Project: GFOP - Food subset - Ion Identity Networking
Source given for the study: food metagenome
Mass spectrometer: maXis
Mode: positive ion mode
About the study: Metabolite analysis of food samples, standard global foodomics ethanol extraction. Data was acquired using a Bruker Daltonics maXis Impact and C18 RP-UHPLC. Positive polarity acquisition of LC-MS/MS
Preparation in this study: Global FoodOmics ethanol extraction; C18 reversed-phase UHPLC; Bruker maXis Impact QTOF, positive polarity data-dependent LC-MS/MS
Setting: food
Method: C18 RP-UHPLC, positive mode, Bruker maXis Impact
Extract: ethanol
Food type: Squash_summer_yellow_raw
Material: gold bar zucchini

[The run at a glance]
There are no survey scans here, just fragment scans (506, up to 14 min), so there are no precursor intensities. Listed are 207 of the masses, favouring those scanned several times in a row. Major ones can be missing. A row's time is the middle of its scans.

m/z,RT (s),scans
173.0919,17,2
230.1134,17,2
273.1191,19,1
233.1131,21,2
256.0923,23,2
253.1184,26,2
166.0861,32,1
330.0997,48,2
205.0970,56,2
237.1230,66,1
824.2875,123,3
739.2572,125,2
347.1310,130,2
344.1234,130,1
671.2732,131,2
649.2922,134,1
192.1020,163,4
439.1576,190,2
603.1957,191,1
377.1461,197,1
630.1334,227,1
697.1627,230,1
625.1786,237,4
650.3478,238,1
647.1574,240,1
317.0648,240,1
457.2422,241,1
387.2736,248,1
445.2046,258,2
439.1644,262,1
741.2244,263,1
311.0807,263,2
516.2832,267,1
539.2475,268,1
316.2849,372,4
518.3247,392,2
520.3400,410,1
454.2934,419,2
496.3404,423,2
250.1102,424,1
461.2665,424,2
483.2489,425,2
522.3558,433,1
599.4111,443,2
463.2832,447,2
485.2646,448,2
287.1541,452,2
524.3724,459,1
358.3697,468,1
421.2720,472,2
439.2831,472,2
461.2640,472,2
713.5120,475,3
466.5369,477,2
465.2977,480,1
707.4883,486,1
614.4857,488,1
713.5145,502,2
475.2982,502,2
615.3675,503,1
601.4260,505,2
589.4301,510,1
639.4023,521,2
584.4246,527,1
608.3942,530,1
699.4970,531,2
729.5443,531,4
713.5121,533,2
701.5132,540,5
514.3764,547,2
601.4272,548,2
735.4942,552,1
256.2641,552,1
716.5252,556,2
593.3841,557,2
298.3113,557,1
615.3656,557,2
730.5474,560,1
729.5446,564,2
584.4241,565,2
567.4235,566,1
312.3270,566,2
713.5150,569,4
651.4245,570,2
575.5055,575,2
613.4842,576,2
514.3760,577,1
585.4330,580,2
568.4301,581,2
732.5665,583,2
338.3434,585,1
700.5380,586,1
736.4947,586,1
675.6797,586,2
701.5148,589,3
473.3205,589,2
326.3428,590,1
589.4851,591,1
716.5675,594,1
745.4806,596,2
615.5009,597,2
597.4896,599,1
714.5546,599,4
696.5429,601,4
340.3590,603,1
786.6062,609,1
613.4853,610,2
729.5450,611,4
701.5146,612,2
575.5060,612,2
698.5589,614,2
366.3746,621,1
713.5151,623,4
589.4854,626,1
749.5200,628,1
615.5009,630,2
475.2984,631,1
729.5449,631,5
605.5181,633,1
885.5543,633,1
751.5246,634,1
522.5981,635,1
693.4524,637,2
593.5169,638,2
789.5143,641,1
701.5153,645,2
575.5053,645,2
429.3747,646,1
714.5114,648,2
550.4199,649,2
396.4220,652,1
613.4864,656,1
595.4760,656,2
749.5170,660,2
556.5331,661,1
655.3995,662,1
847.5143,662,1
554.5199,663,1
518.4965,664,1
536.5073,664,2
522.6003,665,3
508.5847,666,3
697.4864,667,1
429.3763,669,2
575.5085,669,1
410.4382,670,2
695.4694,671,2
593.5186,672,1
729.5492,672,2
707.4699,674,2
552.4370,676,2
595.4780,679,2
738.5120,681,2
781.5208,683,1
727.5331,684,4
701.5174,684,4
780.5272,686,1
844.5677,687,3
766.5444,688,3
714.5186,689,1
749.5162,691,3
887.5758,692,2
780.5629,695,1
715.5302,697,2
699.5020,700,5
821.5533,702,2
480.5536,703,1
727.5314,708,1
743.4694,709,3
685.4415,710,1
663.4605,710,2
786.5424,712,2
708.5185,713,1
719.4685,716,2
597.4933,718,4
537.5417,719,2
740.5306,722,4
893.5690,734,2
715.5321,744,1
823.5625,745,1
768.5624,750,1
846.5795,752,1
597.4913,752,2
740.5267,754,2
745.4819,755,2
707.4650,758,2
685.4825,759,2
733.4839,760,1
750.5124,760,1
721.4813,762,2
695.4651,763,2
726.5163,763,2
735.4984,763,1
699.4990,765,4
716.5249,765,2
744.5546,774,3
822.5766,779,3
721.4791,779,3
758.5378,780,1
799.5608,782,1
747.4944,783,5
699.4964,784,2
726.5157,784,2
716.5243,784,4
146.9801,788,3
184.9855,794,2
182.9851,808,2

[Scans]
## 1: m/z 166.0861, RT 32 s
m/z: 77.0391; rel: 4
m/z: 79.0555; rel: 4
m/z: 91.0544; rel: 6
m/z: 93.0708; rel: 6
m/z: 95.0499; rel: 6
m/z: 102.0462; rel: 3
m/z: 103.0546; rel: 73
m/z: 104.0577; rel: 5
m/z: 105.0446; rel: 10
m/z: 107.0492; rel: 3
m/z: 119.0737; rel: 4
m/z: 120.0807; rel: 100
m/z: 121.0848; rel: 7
[M+H]+, C9H11NO2, NC(Cc1ccccc1)C(=O)O, Phenylalanine [level 2].
Annotated peaks: 91.0544: C7H7+ benzyl/tropylium; 93.0708: C7H9+ (*Cc1ccccc1); 95.0499: C6H7O+; 103.0546: C8H7+; 120.0807: C8H10N+ phenylalanine immonium

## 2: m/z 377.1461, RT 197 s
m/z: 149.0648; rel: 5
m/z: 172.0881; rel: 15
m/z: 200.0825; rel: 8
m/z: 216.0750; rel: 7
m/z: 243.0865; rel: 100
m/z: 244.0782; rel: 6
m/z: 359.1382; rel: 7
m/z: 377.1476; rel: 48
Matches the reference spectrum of Riboflavin. Formula C17H20N4O6, ion [M+H]+, structure Cc1cc2nc3c(O)nc(=O)nc-3n(CC(O)C(O)C(O)CO)c2cc1C. Isomers are not excluded.
Annotated peaks: 172.0881: C10H10N3+; 200.0825: C11H10N3O+; 377.1476: C17H21N4O6+ (precursor)

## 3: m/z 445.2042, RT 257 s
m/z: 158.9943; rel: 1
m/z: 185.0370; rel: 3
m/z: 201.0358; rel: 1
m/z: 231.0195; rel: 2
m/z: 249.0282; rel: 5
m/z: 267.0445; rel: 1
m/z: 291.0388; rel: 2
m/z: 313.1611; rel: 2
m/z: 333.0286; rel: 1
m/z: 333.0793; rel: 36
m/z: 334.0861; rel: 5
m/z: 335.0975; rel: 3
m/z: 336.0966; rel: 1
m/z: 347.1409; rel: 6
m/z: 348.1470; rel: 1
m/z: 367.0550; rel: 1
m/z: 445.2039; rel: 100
Tentatively 1-Octen-3-yl primeveroside, C=CC(CCCCC)OC1OC(COC2OCC(O)C(O)C2O)C(O)C(O)C1O or a related isomer (C19H34O10, [M+Na]+). Confidence 0.61.
Possible structures for C19H34O10 [M+Na]+ (probability): 1-Octen-3-yl primeveroside, C=CC(CCCCC)OC1OC(COC2OCC(O)C(O)C2O)C(O)C(O)C1O: 0.33; not listed: 0.67
Annotated peaks: 313.1611: C14H26NaO6+; 333.0793: C11H18NaO10+; 445.2039: C19H34NaO10+ (precursor)

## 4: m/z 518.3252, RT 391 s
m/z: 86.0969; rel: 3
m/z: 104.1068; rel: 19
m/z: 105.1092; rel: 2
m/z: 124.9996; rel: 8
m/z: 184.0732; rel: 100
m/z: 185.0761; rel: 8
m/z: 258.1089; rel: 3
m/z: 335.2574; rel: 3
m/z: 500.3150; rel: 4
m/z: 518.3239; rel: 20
lysophosphatidylcholine; LPC 18:3; C26H48NO7P; [M+H]+.
Annotated peaks: 104.1068: C5H14NO+; 124.9996: C2H6O4P+; 184.0732: C5H15NO4P+; 500.3150: C26H47NO6P+; 518.3239: C26H49NO7P+ (precursor)

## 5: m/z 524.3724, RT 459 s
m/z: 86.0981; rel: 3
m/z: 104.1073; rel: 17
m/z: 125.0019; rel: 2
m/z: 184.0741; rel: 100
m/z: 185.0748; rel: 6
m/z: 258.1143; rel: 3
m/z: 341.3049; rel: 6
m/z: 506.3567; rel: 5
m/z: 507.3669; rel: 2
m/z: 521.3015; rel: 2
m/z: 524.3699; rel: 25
Fragments are those of a lysophosphatidylcholine. Mass fits LPC 18:0, C26H54NO7P, as [M+H]+.
Annotated peaks: 104.1073: C5H14NO+; 184.0741: C5H15NO4P+; 341.3049: C21H41O3+; 524.3699: C26H55NO7P+ (precursor)

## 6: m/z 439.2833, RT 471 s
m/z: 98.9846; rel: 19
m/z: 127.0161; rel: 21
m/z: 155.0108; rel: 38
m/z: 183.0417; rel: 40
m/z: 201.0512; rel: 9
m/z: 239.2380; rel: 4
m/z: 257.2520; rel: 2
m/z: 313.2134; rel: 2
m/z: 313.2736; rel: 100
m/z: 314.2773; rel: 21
Tentatively CCCCCCCCCCCCCCCC(=O)OCC(O)COP(=O)(O)OCC or a related isomer (C21H43O7P, [M+H]+). Confidence 0.69. Likely class: Glycerophospholipids.
Annotated peaks: 98.9846: H4O4P+; 127.0161: C2H8O4P+; 155.0108: C3H8O5P+; 183.0417: C5H12O5P+; 239.2380: C16H31O+; 313.2736: C19H37O3+

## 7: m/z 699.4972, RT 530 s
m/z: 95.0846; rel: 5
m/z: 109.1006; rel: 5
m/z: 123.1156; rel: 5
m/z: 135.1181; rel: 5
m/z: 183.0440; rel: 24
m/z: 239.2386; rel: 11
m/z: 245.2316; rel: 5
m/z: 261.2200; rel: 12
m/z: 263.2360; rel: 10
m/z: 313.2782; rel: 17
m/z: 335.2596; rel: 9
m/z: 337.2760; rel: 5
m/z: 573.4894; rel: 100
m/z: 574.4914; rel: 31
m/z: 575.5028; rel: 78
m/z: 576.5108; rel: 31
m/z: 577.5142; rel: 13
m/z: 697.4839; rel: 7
[M+H]+ of C39H71O8P: CCC=CCC=CCC=CCCCCCCCC(=O)OC(COC(=O)CCCCCCCCCCCCCCC)COP(=O)(O)OCC, or an isomer much like it. Confidence 0.92.
Possible structures for C39H71O8P [M+H]+ (probability): CCC=CCC=CCC=CCCCCCCCC(=O)OC(COC(=O)CCCCCCCCCCCCCCC)COP(=O)(O)OCC: 0.32; not listed: 0.68
Annotated peaks: 95.0846: C7H11+; 109.1006: C8H13+; 183.0440: C12H7O2+; 239.2386: C16H31O+; 261.2200: C18H29O+; 263.2360: C18H31O+; 335.2596: C21H35O3+; 337.2760: C21H37O3+; 573.4894: C37H65O4+; 575.5028: C37H67O4+; 576.5108: C37H68O4+•

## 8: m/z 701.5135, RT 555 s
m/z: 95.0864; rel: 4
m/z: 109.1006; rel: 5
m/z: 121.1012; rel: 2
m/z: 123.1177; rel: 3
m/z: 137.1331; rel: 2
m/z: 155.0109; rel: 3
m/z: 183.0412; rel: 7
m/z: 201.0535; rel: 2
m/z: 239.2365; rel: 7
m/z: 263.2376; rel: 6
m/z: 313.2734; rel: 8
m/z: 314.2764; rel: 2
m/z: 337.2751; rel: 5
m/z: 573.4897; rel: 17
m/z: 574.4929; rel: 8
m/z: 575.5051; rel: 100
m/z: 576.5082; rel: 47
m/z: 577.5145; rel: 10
Tentatively 1-palmitoyl-2-linoleoyl-glycero-3-phosphoethanol, CCCCCC=CCC=CCCCCCCCC(=O)OC(COC(=O)CCCCCCCCCCCCCCC)COP(=O)(O)OCC or a related isomer (C39H73O8P, [M+H]+). Confidence 0.56.
Annotated peaks: 95.0864: C7H11+; 109.1006: C8H13+; 183.0412: C5H12O5P+; 239.2365: C16H31O+; 263.2376: C18H31O+; 313.2734: C19H37O3+; 337.2751: C21H37O3+; 573.4897: C37H65O4+; 575.5051: C37H67O4+

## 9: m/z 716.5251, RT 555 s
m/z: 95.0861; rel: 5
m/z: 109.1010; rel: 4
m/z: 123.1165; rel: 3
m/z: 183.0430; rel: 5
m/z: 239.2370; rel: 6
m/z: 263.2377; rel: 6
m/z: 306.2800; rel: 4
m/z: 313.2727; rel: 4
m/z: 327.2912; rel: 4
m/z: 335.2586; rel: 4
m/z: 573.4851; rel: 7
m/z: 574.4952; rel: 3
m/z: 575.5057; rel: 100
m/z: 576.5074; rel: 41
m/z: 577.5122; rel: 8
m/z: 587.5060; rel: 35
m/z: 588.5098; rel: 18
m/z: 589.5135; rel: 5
Level 3: PE 34:2 | C39H74NO8P | [M+H]+.
Annotated peaks: 95.0861: C7H11+; 183.0430: C5H12O5P+; 239.2370: C16H31O+; 263.2377: C18H31O+; 573.4851: C37H65O4+; 575.5057: C37H67O4+; 587.5060: C38H67O4+; 588.5098: C34H71NO4P+

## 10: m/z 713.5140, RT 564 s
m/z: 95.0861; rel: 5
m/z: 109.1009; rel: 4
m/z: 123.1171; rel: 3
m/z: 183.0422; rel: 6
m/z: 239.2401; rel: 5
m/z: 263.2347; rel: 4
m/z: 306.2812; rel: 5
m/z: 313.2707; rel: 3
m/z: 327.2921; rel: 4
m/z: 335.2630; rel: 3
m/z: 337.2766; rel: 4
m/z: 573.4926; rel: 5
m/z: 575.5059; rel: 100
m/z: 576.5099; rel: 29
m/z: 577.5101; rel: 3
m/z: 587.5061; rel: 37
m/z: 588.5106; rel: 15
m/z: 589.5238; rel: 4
Tentatively CCC=CCC=CCC=CCCCCCCCC(=O)OC(COC(=O)CCCCCCCCCCCCCCCC)COP(=O)(O)OCC or a related isomer (C40H73O8P, [M+H]+). Confidence 0.52.
Annotated peaks: 95.0861: C7H11+; 109.1009: C8H13+; 183.0422: C5H12O5P+; 327.2921: C20H39O3+; 575.5059: C37H67O4+; 587.5061: C38H67O4+

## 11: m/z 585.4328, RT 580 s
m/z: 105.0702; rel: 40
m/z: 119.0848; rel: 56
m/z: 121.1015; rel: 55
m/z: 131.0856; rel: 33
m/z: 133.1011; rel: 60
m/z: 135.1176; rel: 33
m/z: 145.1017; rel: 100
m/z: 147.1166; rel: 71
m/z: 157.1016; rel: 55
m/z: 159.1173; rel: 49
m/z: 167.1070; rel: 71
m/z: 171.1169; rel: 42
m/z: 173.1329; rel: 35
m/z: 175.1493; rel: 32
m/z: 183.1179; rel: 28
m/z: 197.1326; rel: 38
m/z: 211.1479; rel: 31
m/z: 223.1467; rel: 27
[M+H]+, C40H56O3, C(C)(C=CC=C(C)C=CC12OC1(C)CC(O)CC2(C)C)=CC=CC=C(C)C=CC=C(C)C=CC1=C(C)CC(O)CC1(C)C, Antheraxanthin [level 2].
Annotated peaks: 105.0702: C8H9+; 119.0848: C9H11+; 121.1015: C9H13+; 131.0856: C10H11+; 133.1011: C10H13+; 145.1017: C11H13+; 147.1166: C11H15+; 157.1016: C12H13+; 159.1173: C12H15+; 171.1169: C13H15+; 173.1329: C13H17+; 175.1493: C13H19+; 183.1179: C14H15+; 197.1326: C15H17+; 211.1479: C16H19+

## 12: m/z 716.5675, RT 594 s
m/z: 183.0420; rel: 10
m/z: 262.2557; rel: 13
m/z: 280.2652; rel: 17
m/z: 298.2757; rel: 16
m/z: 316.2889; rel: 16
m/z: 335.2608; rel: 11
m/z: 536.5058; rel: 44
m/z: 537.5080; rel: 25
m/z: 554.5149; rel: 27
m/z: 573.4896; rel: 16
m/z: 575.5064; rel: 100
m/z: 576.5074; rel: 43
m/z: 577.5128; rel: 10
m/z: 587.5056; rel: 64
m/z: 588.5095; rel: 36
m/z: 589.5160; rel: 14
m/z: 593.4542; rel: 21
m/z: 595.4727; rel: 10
Tentatively the lipid HexCer 34:1;O3 (C40H77NO9, [M+H]+). Confidence 0.58.
Annotated peaks: 280.2652: C18H34NO+; 298.2757: C18H36NO2+; 536.5058: C34H66NO3+; 554.5149: C34H68NO4+; 573.4896: C37H65O4+; 575.5064: C37H67O4+; 587.5056: C38H67O4+; 588.5095: C38H68O4+•

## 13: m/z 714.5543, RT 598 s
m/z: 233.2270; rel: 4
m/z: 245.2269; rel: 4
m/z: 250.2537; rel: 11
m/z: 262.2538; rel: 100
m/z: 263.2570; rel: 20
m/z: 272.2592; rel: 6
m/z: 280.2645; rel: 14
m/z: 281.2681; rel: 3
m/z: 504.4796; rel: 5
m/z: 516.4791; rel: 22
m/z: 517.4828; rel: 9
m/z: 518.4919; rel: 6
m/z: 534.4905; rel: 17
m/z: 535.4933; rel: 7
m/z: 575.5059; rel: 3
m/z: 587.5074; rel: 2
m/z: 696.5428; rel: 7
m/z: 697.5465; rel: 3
Tentatively the lipid HexCer 34:2;O3 (C40H75NO9, [M+H]+). Confidence 0.53.
Annotated peaks: 233.2270: C17H29+; 245.2269: C18H29+; 250.2537: C17H32N+; 262.2538: C18H32N+; 272.2592: C16H34NO2+; 280.2645: C18H34NO+; 504.4796: C33H62NO2+; 516.4791: C34H62NO2+; 518.4919: C34H64NO2+; 534.4905: C34H64NO3+; 696.5428: C40H74NO8+

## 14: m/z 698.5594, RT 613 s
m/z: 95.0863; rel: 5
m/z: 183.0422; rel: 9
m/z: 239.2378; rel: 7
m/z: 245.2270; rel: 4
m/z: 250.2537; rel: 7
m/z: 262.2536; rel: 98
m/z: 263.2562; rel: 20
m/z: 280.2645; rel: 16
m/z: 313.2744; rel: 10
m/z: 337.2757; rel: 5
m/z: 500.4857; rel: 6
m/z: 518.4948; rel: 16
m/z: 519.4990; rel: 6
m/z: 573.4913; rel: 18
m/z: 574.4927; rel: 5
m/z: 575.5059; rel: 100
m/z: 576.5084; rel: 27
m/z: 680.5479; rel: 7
Tentatively the lipid HexCer 34:2;O2 (C40H75NO8, [M+H]+). Confidence 0.61.
Annotated peaks: 95.0863: C7H11+; 239.2378: C16H31O+; 245.2270: C18H29+; 250.2537: C17H32N+; 262.2536: C18H32N+; 280.2645: C18H34NO+; 313.2744: C19H37O3+; 337.2757: C21H37O3+; 500.4857: C34H62NO+; 518.4948: C34H64NO2+; 573.4913: C37H65O4+; 575.5059: C37H67O4+; 680.5479: C40H74NO7+

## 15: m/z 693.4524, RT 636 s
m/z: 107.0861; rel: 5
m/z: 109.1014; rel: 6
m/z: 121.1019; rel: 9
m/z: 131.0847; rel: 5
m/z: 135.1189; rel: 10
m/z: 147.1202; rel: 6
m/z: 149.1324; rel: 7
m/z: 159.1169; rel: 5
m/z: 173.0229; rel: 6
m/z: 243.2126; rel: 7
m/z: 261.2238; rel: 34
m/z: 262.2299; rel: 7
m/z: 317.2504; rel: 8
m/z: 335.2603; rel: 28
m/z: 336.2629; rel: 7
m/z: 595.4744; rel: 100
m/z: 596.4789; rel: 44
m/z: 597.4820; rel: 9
Likely the lipid PA 36:6 (C39H65O8P, [M+H]+). Confidence 0.74.
Annotated peaks: 107.0861: C8H11+; 109.1014: C8H13+; 121.1019: C9H13+; 131.0847: C10H11+; 149.1324: C11H17+; 159.1169: C12H15+; 243.2126: C18H27+; 335.2603: C21H35O3+; 595.4744: C39H63O4+

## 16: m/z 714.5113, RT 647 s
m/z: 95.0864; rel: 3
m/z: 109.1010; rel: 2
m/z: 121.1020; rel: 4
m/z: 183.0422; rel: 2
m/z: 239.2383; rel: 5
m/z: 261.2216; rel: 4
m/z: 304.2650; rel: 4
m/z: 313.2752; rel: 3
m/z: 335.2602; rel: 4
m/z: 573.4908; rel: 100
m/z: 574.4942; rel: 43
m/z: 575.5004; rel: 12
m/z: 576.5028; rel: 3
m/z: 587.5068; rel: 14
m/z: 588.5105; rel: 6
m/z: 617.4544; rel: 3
[M+H]+ of PE 34:3, C39H72NO8P (rule-based lipid annotation). Only the total of carbons and double bonds is known.
Annotated peaks: 239.2383: C16H31O+; 261.2216: C18H29O+; 304.2650: C20H34NO+; 573.4908: C37H65O4+; 587.5068: C38H67O4+

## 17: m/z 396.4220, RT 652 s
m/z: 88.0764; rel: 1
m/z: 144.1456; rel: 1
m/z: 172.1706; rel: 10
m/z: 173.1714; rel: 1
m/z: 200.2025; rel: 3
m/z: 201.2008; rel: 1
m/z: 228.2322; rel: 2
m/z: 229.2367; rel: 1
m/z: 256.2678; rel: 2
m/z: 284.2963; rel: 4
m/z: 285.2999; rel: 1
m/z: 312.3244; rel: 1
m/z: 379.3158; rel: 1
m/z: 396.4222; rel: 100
Tentatively N-octyloctadecanamide, CCCCCCCCCCCCCCCCCC(=O)NCCCCCCCC or a related isomer (C26H53NO, [M+H]+). Confidence 0.52. Likely class: Fatty Acyls.
Possible structures for C26H53NO [M+H]+ (probability): N-octyloctadecanamide, CCCCCCCCCCCCCCCCCC(=O)NCCCCCCCC: 0.13; N-hexadecyldecanamide, CCCCCCCCCCCCCCCCNC(=O)CCCCCCCCC: 0.12; 16-methyl-N-octylheptadecanamide, CCCCCCCCNC(=O)CCCCCCCCCCCCCCC(C)C: 0.07; N,N-dioctyldecanamide, CCCCCCCCCC(=O)N(CCCCCCCC)CCCCCCCC: 0.04; not listed: 0.64
Annotated peaks: 88.0764: C4H10NO+; 172.1706: C10H22NO+; 200.2025: C12H26NO+; 228.2322: C14H30NO+; 284.2963: C18H38NO+; 396.4222: C26H54NO+ (precursor)

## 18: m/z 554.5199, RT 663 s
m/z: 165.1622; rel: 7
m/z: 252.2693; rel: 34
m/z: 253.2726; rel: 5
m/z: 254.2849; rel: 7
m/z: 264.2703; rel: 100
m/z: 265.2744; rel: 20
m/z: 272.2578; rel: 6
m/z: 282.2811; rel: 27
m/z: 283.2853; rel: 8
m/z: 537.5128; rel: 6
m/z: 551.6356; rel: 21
Tentatively the lipid Cer 34:1;O3 (C34H67NO4, [M+H]+). Confidence 0.54.
Annotated peaks: 252.2693: C17H34N+; 254.2849: C17H36N+; 264.2703: C18H34N+; 272.2578: C16H34NO2+; 282.2811: C18H36NO+

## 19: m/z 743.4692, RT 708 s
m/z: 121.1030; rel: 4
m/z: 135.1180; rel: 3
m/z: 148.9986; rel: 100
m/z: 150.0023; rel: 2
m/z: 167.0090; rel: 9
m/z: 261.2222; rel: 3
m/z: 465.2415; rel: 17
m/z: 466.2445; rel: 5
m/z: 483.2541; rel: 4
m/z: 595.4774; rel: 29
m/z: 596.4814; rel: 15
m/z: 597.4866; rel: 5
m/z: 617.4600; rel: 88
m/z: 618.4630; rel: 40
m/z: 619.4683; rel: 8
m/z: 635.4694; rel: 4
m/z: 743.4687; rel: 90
Tentatively CCC=CCC=CCC=CCCCCCCCC(=O)OCC(COP(=O)(O)OCC)OC(=O)CCCCCCCC=CCC=CCC=CCC or a related isomer (C41H69O8P, [M+Na]+).

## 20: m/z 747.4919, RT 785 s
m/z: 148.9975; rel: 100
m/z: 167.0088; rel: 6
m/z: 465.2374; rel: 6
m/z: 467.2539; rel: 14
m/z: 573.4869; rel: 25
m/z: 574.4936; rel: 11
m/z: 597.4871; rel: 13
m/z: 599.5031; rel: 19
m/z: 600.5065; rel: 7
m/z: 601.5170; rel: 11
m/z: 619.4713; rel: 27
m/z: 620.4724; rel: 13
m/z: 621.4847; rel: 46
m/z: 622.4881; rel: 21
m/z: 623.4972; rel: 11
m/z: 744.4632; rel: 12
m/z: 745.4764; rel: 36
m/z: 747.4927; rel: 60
[M+Na]+ of C41H73O8P: CCCCCC=CCC=CCCCCCCCC(=O)OCC(COP(=O)(O)OCC)OC(=O)CCCCCCCC=CCC=CCCCCC, or an isomer much like it. Confidence 0.96.
Possible structures for C41H73O8P [M+Na]+ (probability): CCCCCC=CCC=CCCCCCCCC(=O)OCC(COP(=O)(O)OCC)OC(=O)CCCCCCCC=CCC=CCCCCC: 0.33; CCCCCC=CCC=CCC=CCC=CCCCC(=O)OC(COC(=O)CCCCCCCCCCCCCCC)COP(=O)(O)OCC: 0.09; CCCCC=CCC=CCCCCCCCC(=O)OCC(COP(=O)(O)OCC)OC(=O)CCCCCCCC=CCC=CCCCCCC: 0.03; not listed: 0.55
Annotated peaks: 148.9975: C2H7NaO4P+; 167.0088: C2H9NaO5P+; 465.2374: C23H39NaO6P+; 747.4927: C41H73NaO8P+ (precursor)

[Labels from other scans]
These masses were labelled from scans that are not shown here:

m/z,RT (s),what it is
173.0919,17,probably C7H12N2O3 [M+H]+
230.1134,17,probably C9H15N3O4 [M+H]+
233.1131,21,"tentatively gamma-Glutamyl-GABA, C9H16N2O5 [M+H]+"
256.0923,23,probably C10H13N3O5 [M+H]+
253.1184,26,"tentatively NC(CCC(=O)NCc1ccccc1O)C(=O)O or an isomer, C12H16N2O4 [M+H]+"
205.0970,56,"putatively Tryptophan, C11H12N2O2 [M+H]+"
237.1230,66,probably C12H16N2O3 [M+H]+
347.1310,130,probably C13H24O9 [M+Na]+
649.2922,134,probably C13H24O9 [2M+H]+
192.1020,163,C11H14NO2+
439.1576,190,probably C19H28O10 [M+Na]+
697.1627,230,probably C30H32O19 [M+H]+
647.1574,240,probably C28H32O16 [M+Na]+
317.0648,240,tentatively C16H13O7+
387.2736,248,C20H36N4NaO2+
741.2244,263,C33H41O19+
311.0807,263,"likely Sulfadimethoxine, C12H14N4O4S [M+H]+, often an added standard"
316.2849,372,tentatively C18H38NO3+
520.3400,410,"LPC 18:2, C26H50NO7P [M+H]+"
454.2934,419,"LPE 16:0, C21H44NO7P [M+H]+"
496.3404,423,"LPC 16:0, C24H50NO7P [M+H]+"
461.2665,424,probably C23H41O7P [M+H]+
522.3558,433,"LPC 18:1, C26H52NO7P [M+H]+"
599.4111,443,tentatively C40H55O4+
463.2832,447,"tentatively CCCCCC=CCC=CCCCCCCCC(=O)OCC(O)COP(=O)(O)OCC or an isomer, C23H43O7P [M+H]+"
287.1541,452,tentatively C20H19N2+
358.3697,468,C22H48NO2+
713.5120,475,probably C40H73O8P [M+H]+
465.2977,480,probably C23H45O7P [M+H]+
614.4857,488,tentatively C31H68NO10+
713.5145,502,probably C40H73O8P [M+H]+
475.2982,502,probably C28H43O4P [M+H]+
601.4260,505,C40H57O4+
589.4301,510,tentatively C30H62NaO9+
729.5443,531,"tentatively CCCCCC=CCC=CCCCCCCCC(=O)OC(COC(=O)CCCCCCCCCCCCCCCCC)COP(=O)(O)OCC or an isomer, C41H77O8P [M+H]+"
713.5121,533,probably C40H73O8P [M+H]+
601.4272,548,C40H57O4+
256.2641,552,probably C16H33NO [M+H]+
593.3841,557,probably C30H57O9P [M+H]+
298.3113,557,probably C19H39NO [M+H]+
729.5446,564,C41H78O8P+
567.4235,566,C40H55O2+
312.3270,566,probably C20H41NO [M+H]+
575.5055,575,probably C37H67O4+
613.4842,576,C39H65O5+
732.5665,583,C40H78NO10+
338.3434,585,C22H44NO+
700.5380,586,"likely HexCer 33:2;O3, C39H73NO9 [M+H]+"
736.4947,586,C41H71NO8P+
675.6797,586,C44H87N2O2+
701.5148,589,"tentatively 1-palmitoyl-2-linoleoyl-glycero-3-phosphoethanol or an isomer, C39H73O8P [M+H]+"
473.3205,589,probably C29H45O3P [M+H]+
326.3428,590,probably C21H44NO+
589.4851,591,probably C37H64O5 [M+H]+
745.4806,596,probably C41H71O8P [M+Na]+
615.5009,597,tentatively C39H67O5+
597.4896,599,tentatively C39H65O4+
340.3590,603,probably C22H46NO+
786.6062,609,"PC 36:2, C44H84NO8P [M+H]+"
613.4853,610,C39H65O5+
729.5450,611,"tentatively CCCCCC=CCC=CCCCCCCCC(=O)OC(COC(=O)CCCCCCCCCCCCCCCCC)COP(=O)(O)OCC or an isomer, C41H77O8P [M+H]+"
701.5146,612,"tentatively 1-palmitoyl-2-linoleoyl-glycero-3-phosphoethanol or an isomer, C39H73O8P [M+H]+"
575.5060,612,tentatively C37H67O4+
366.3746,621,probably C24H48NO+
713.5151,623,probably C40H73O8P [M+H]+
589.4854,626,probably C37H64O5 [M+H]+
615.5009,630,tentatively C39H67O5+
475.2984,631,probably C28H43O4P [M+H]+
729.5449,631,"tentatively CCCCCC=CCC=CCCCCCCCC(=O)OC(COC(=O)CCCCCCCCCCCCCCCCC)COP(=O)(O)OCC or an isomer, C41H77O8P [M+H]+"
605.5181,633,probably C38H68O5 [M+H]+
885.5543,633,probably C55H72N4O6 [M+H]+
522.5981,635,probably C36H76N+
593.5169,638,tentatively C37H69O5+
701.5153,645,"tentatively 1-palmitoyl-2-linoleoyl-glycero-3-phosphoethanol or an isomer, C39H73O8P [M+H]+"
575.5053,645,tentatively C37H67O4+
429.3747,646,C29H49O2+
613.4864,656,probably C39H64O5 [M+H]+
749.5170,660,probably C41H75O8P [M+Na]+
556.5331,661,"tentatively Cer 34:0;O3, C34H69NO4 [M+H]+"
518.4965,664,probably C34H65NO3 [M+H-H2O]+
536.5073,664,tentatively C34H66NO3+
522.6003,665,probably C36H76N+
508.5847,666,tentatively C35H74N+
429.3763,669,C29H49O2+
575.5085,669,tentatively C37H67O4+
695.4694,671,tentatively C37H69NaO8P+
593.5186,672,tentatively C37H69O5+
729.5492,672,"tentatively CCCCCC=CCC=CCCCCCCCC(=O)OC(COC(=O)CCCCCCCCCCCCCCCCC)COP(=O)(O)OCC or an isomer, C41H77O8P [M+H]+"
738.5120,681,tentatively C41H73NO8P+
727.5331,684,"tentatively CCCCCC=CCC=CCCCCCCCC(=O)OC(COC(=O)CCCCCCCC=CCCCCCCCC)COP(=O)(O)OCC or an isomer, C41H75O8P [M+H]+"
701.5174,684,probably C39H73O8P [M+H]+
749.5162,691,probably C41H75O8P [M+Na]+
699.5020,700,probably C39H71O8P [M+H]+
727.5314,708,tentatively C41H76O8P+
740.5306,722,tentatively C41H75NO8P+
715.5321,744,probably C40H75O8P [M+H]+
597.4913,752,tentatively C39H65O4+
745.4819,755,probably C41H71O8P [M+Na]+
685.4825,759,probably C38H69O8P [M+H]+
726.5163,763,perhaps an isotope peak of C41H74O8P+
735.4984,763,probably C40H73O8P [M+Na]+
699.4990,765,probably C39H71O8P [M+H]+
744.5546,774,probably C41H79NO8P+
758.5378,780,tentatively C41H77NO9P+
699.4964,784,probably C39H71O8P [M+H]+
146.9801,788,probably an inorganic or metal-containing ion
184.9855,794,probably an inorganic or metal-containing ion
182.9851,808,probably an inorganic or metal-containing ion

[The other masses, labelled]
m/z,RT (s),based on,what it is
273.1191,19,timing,probably [M+NH4]+ of the molecule that gives 256.0923 (C10H13N3O5)
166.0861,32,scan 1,"putatively Phenylalanine, C9H11NO2 [M+H]+"
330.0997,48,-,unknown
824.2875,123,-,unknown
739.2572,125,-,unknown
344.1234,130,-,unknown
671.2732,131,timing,probably [2M+Na]+ of the molecule that gives 347.1310 (C13H24O9)
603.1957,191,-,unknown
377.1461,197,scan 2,"putatively Riboflavin, C17H20N4O6 [M+H]+"
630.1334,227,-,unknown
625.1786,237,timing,probably [M+H]+ of the molecule that gives 647.1574 (C28H32O16)
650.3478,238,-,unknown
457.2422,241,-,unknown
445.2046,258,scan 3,"tentatively 1-Octen-3-yl primeveroside or an isomer, C19H34O10 [M+Na]+"
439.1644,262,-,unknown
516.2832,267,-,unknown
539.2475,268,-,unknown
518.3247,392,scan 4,"LPC 18:3, C26H48NO7P [M+H]+"
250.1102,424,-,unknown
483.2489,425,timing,probably [M+Na]+ of the molecule that gives 461.2665 (C23H41O7P)
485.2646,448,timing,probably [M+Na]+ of the molecule that gives 463.2832 (tentatively CCCCCC=CCC=CCCCCCCCC(=O)OCC(O)COP(=O)(O)OCC or an isomer)
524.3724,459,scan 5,"LPC 18:0, C26H54NO7P [M+H]+"
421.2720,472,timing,probably [M+H-H2O]+ of the molecule that gives 439.2831 (tentatively CCCCCCCCCCCCCCCC(=O)OCC(O)COP(=O)(O)OCC or an isomer)
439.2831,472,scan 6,"tentatively CCCCCCCCCCCCCCCC(=O)OCC(O)COP(=O)(O)OCC or an isomer, C21H43O7P [M+H]+"
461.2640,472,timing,probably [M+Na]+ of the molecule that gives 439.2831 (tentatively CCCCCCCCCCCCCCCC(=O)OCC(O)COP(=O)(O)OCC or an isomer)
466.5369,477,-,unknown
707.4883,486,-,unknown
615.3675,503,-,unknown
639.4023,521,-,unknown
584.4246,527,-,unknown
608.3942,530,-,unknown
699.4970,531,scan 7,"CCC=CCC=CCC=CCCCCCCCC(=O)OC(COC(=O)CCCCCCCCCCCCCCC)COP(=O)(O)OCC or an isomer, C39H71O8P [M+H]+"
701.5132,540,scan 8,"tentatively 1-palmitoyl-2-linoleoyl-glycero-3-phosphoethanol or an isomer, C39H73O8P [M+H]+"
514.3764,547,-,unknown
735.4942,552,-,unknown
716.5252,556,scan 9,"PE 34:2, C39H74NO8P [M+H]+"
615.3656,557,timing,probably [M+Na]+ of the molecule that gives 593.3841 (C30H57O9P)
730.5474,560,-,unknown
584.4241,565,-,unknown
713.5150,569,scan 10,"tentatively CCC=CCC=CCC=CCCCCCCCC(=O)OC(COC(=O)CCCCCCCCCCCCCCCC)COP(=O)(O)OCC or an isomer, C40H73O8P [M+H]+"
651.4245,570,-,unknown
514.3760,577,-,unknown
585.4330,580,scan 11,"putatively Antheraxanthin, C40H56O3 [M+H]+"
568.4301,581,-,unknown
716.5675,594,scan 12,"tentatively HexCer 34:1;O3, C40H77NO9 [M+H]+"
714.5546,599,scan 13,"tentatively HexCer 34:2;O3, C40H75NO9 [M+H]+"
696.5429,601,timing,probably [M+H-H2O]+ of the molecule that gives 714.5546 (tentatively HexCer 34:2;O3)
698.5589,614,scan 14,"tentatively HexCer 34:2;O2, C40H75NO8 [M+H]+"
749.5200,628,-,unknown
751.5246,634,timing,probably [M+Na]+ of the molecule that gives 729.5449 (C41H77O8P)
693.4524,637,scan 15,"likely PA 36:6, C39H65O8P [M+H]+"
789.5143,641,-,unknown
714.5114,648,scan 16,"PE 34:3, C39H72NO8P [M+H]+"
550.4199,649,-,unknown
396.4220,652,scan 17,"tentatively N-octyloctadecanamide or an isomer, C26H53NO [M+H]+, usually a lab contaminant"
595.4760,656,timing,probably [M+H-H2O]+ of the molecule that gives 613.4864 (C39H64O5)
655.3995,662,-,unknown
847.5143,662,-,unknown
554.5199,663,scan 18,"tentatively Cer 34:1;O3, C34H67NO4 [M+H]+"
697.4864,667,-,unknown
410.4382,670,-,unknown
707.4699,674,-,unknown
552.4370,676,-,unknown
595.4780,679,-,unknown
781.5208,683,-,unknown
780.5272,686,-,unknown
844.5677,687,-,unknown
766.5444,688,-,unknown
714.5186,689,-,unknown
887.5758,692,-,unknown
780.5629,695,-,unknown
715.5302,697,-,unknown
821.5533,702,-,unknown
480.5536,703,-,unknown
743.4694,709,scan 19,"tentatively CCC=CCC=CCC=CCCCCCCCC(=O)OCC(COP(=O)(O)OCC)OC(=O)CCCCCCCC=CCC=CCC=CCC or an isomer, C41H69O8P [M+Na]+"
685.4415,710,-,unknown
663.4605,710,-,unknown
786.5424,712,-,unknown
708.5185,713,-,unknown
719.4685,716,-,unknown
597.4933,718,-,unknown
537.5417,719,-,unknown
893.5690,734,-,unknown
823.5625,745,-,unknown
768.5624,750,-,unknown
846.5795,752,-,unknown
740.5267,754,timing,probably [M+NH4]+ of the molecule that gives 745.4819 (C41H71O8P)
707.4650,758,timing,probably [M+Na]+ of the molecule that gives 685.4825 (C38H69O8P)
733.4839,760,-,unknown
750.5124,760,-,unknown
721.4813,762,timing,probably [M+Na]+ of the molecule that gives 699.4990 (C39H71O8P)
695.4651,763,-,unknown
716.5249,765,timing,probably [M+NH4]+ of the molecule that gives 699.4990 (C39H71O8P)
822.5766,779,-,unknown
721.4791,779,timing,probably [M+Na]+ of the molecule that gives 699.4964 (C39H71O8P)
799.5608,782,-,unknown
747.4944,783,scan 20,"CCCCCC=CCC=CCCCCCCCC(=O)OCC(COP(=O)(O)OCC)OC(=O)CCCCCCCC=CCC=CCCCCC or an isomer, C41H73O8P [M+Na]+"
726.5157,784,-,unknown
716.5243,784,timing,probably [M+NH4]+ of the molecule that gives 699.4964 (C39H71O8P)

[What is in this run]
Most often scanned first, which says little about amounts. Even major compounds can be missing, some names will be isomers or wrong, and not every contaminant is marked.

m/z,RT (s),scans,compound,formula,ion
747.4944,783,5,CCCCCC=CCC=CCCCCCCCC(=O)OCC(COP(=O)(O)OCC)OC(=O)CCCCCCCC=CCC=CCCCCC or an isomer,C41H73O8P,[M+Na]+
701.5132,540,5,tentatively 1-palmitoyl-2-linoleoyl-glycero-3-phosphoethanol or an isomer,C39H73O8P,[M+H]+
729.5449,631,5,tentatively CCCCCC=CCC=CCCCCCCCC(=O)OC(COC(=O)CCCCCCCCCCCCCCCCC)COP(=O)(O)OCC or an isomer,C41H77O8P,[M+H]+
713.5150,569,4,tentatively CCC=CCC=CCC=CCCCCCCCC(=O)OC(COC(=O)CCCCCCCCCCCCCCCC)COP(=O)(O)OCC or an isomer,C40H73O8P,[M+H]+
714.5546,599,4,tentatively HexCer 34:2;O3,C40H75NO9,[M+H]+
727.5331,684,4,tentatively CCCCCC=CCC=CCCCCCCCC(=O)OC(COC(=O)CCCCCCCC=CCCCCCCCC)COP(=O)(O)OCC or an isomer,C41H75O8P,[M+H]+
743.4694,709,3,tentatively CCC=CCC=CCC=CCCCCCCCC(=O)OCC(COP(=O)(O)OCC)OC(=O)CCCCCCCC=CCC=CCC=CCC or an isomer,C41H69O8P,[M+Na]+
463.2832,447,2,tentatively CCCCCC=CCC=CCCCCCCCC(=O)OCC(O)COP(=O)(O)OCC or an isomer,C23H43O7P,[M+H]+
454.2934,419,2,LPE 16:0,C21H44NO7P,[M+H]+
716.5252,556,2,PE 34:2,C39H74NO8P,[M+H]+
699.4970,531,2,CCC=CCC=CCC=CCCCCCCCC(=O)OC(COC(=O)CCCCCCCCCCCCCCC)COP(=O)(O)OCC or an isomer,C39H71O8P,[M+H]+
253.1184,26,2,tentatively NC(CCC(=O)NCc1ccccc1O)C(=O)O or an isomer,C12H16N2O4,[M+H]+
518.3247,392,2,LPC 18:3,C26H48NO7P,[M+H]+
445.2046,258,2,tentatively 1-Octen-3-yl primeveroside or an isomer,C19H34O10,[M+Na]+
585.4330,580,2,putatively Antheraxanthin,C40H56O3,[M+H]+
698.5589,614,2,tentatively HexCer 34:2;O2,C40H75NO8,[M+H]+
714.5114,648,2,PE 34:3,C39H72NO8P,[M+H]+
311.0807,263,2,"likely Sulfadimethoxine, often an added standard",C12H14N4O4S,[M+H]+
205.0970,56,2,putatively Tryptophan,C11H12N2O2,[M+H]+
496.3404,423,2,LPC 16:0,C24H50NO7P,[M+H]+
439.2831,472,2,tentatively CCCCCCCCCCCCCCCC(=O)OCC(O)COP(=O)(O)OCC or an isomer,C21H43O7P,[M+H]+
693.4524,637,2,likely PA 36:6,C39H65O8P,[M+H]+
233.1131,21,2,tentatively gamma-Glutamyl-GABA,C9H16N2O5,[M+H]+
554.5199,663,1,tentatively Cer 34:1;O3,C34H67NO4,[M+H]+
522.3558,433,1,LPC 18:1,C26H52NO7P,[M+H]+
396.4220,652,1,"tentatively N-octyloctadecanamide or an isomer, usually a lab contaminant",C26H53NO,[M+H]+
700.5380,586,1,likely HexCer 33:2;O3,C39H73NO9,[M+H]+
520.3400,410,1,LPC 18:2,C26H50NO7P,[M+H]+
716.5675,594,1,tentatively HexCer 34:1;O3,C40H77NO9,[M+H]+
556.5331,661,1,tentatively Cer 34:0;O3,C34H69NO4,[M+H]+
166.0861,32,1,putatively Phenylalanine,C9H11NO2,[M+H]+
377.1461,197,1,putatively Riboflavin,C17H20N4O6,[M+H]+
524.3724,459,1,LPC 18:0,C26H54NO7P,[M+H]+
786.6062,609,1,PC 36:2,C44H84NO8P,[M+H]+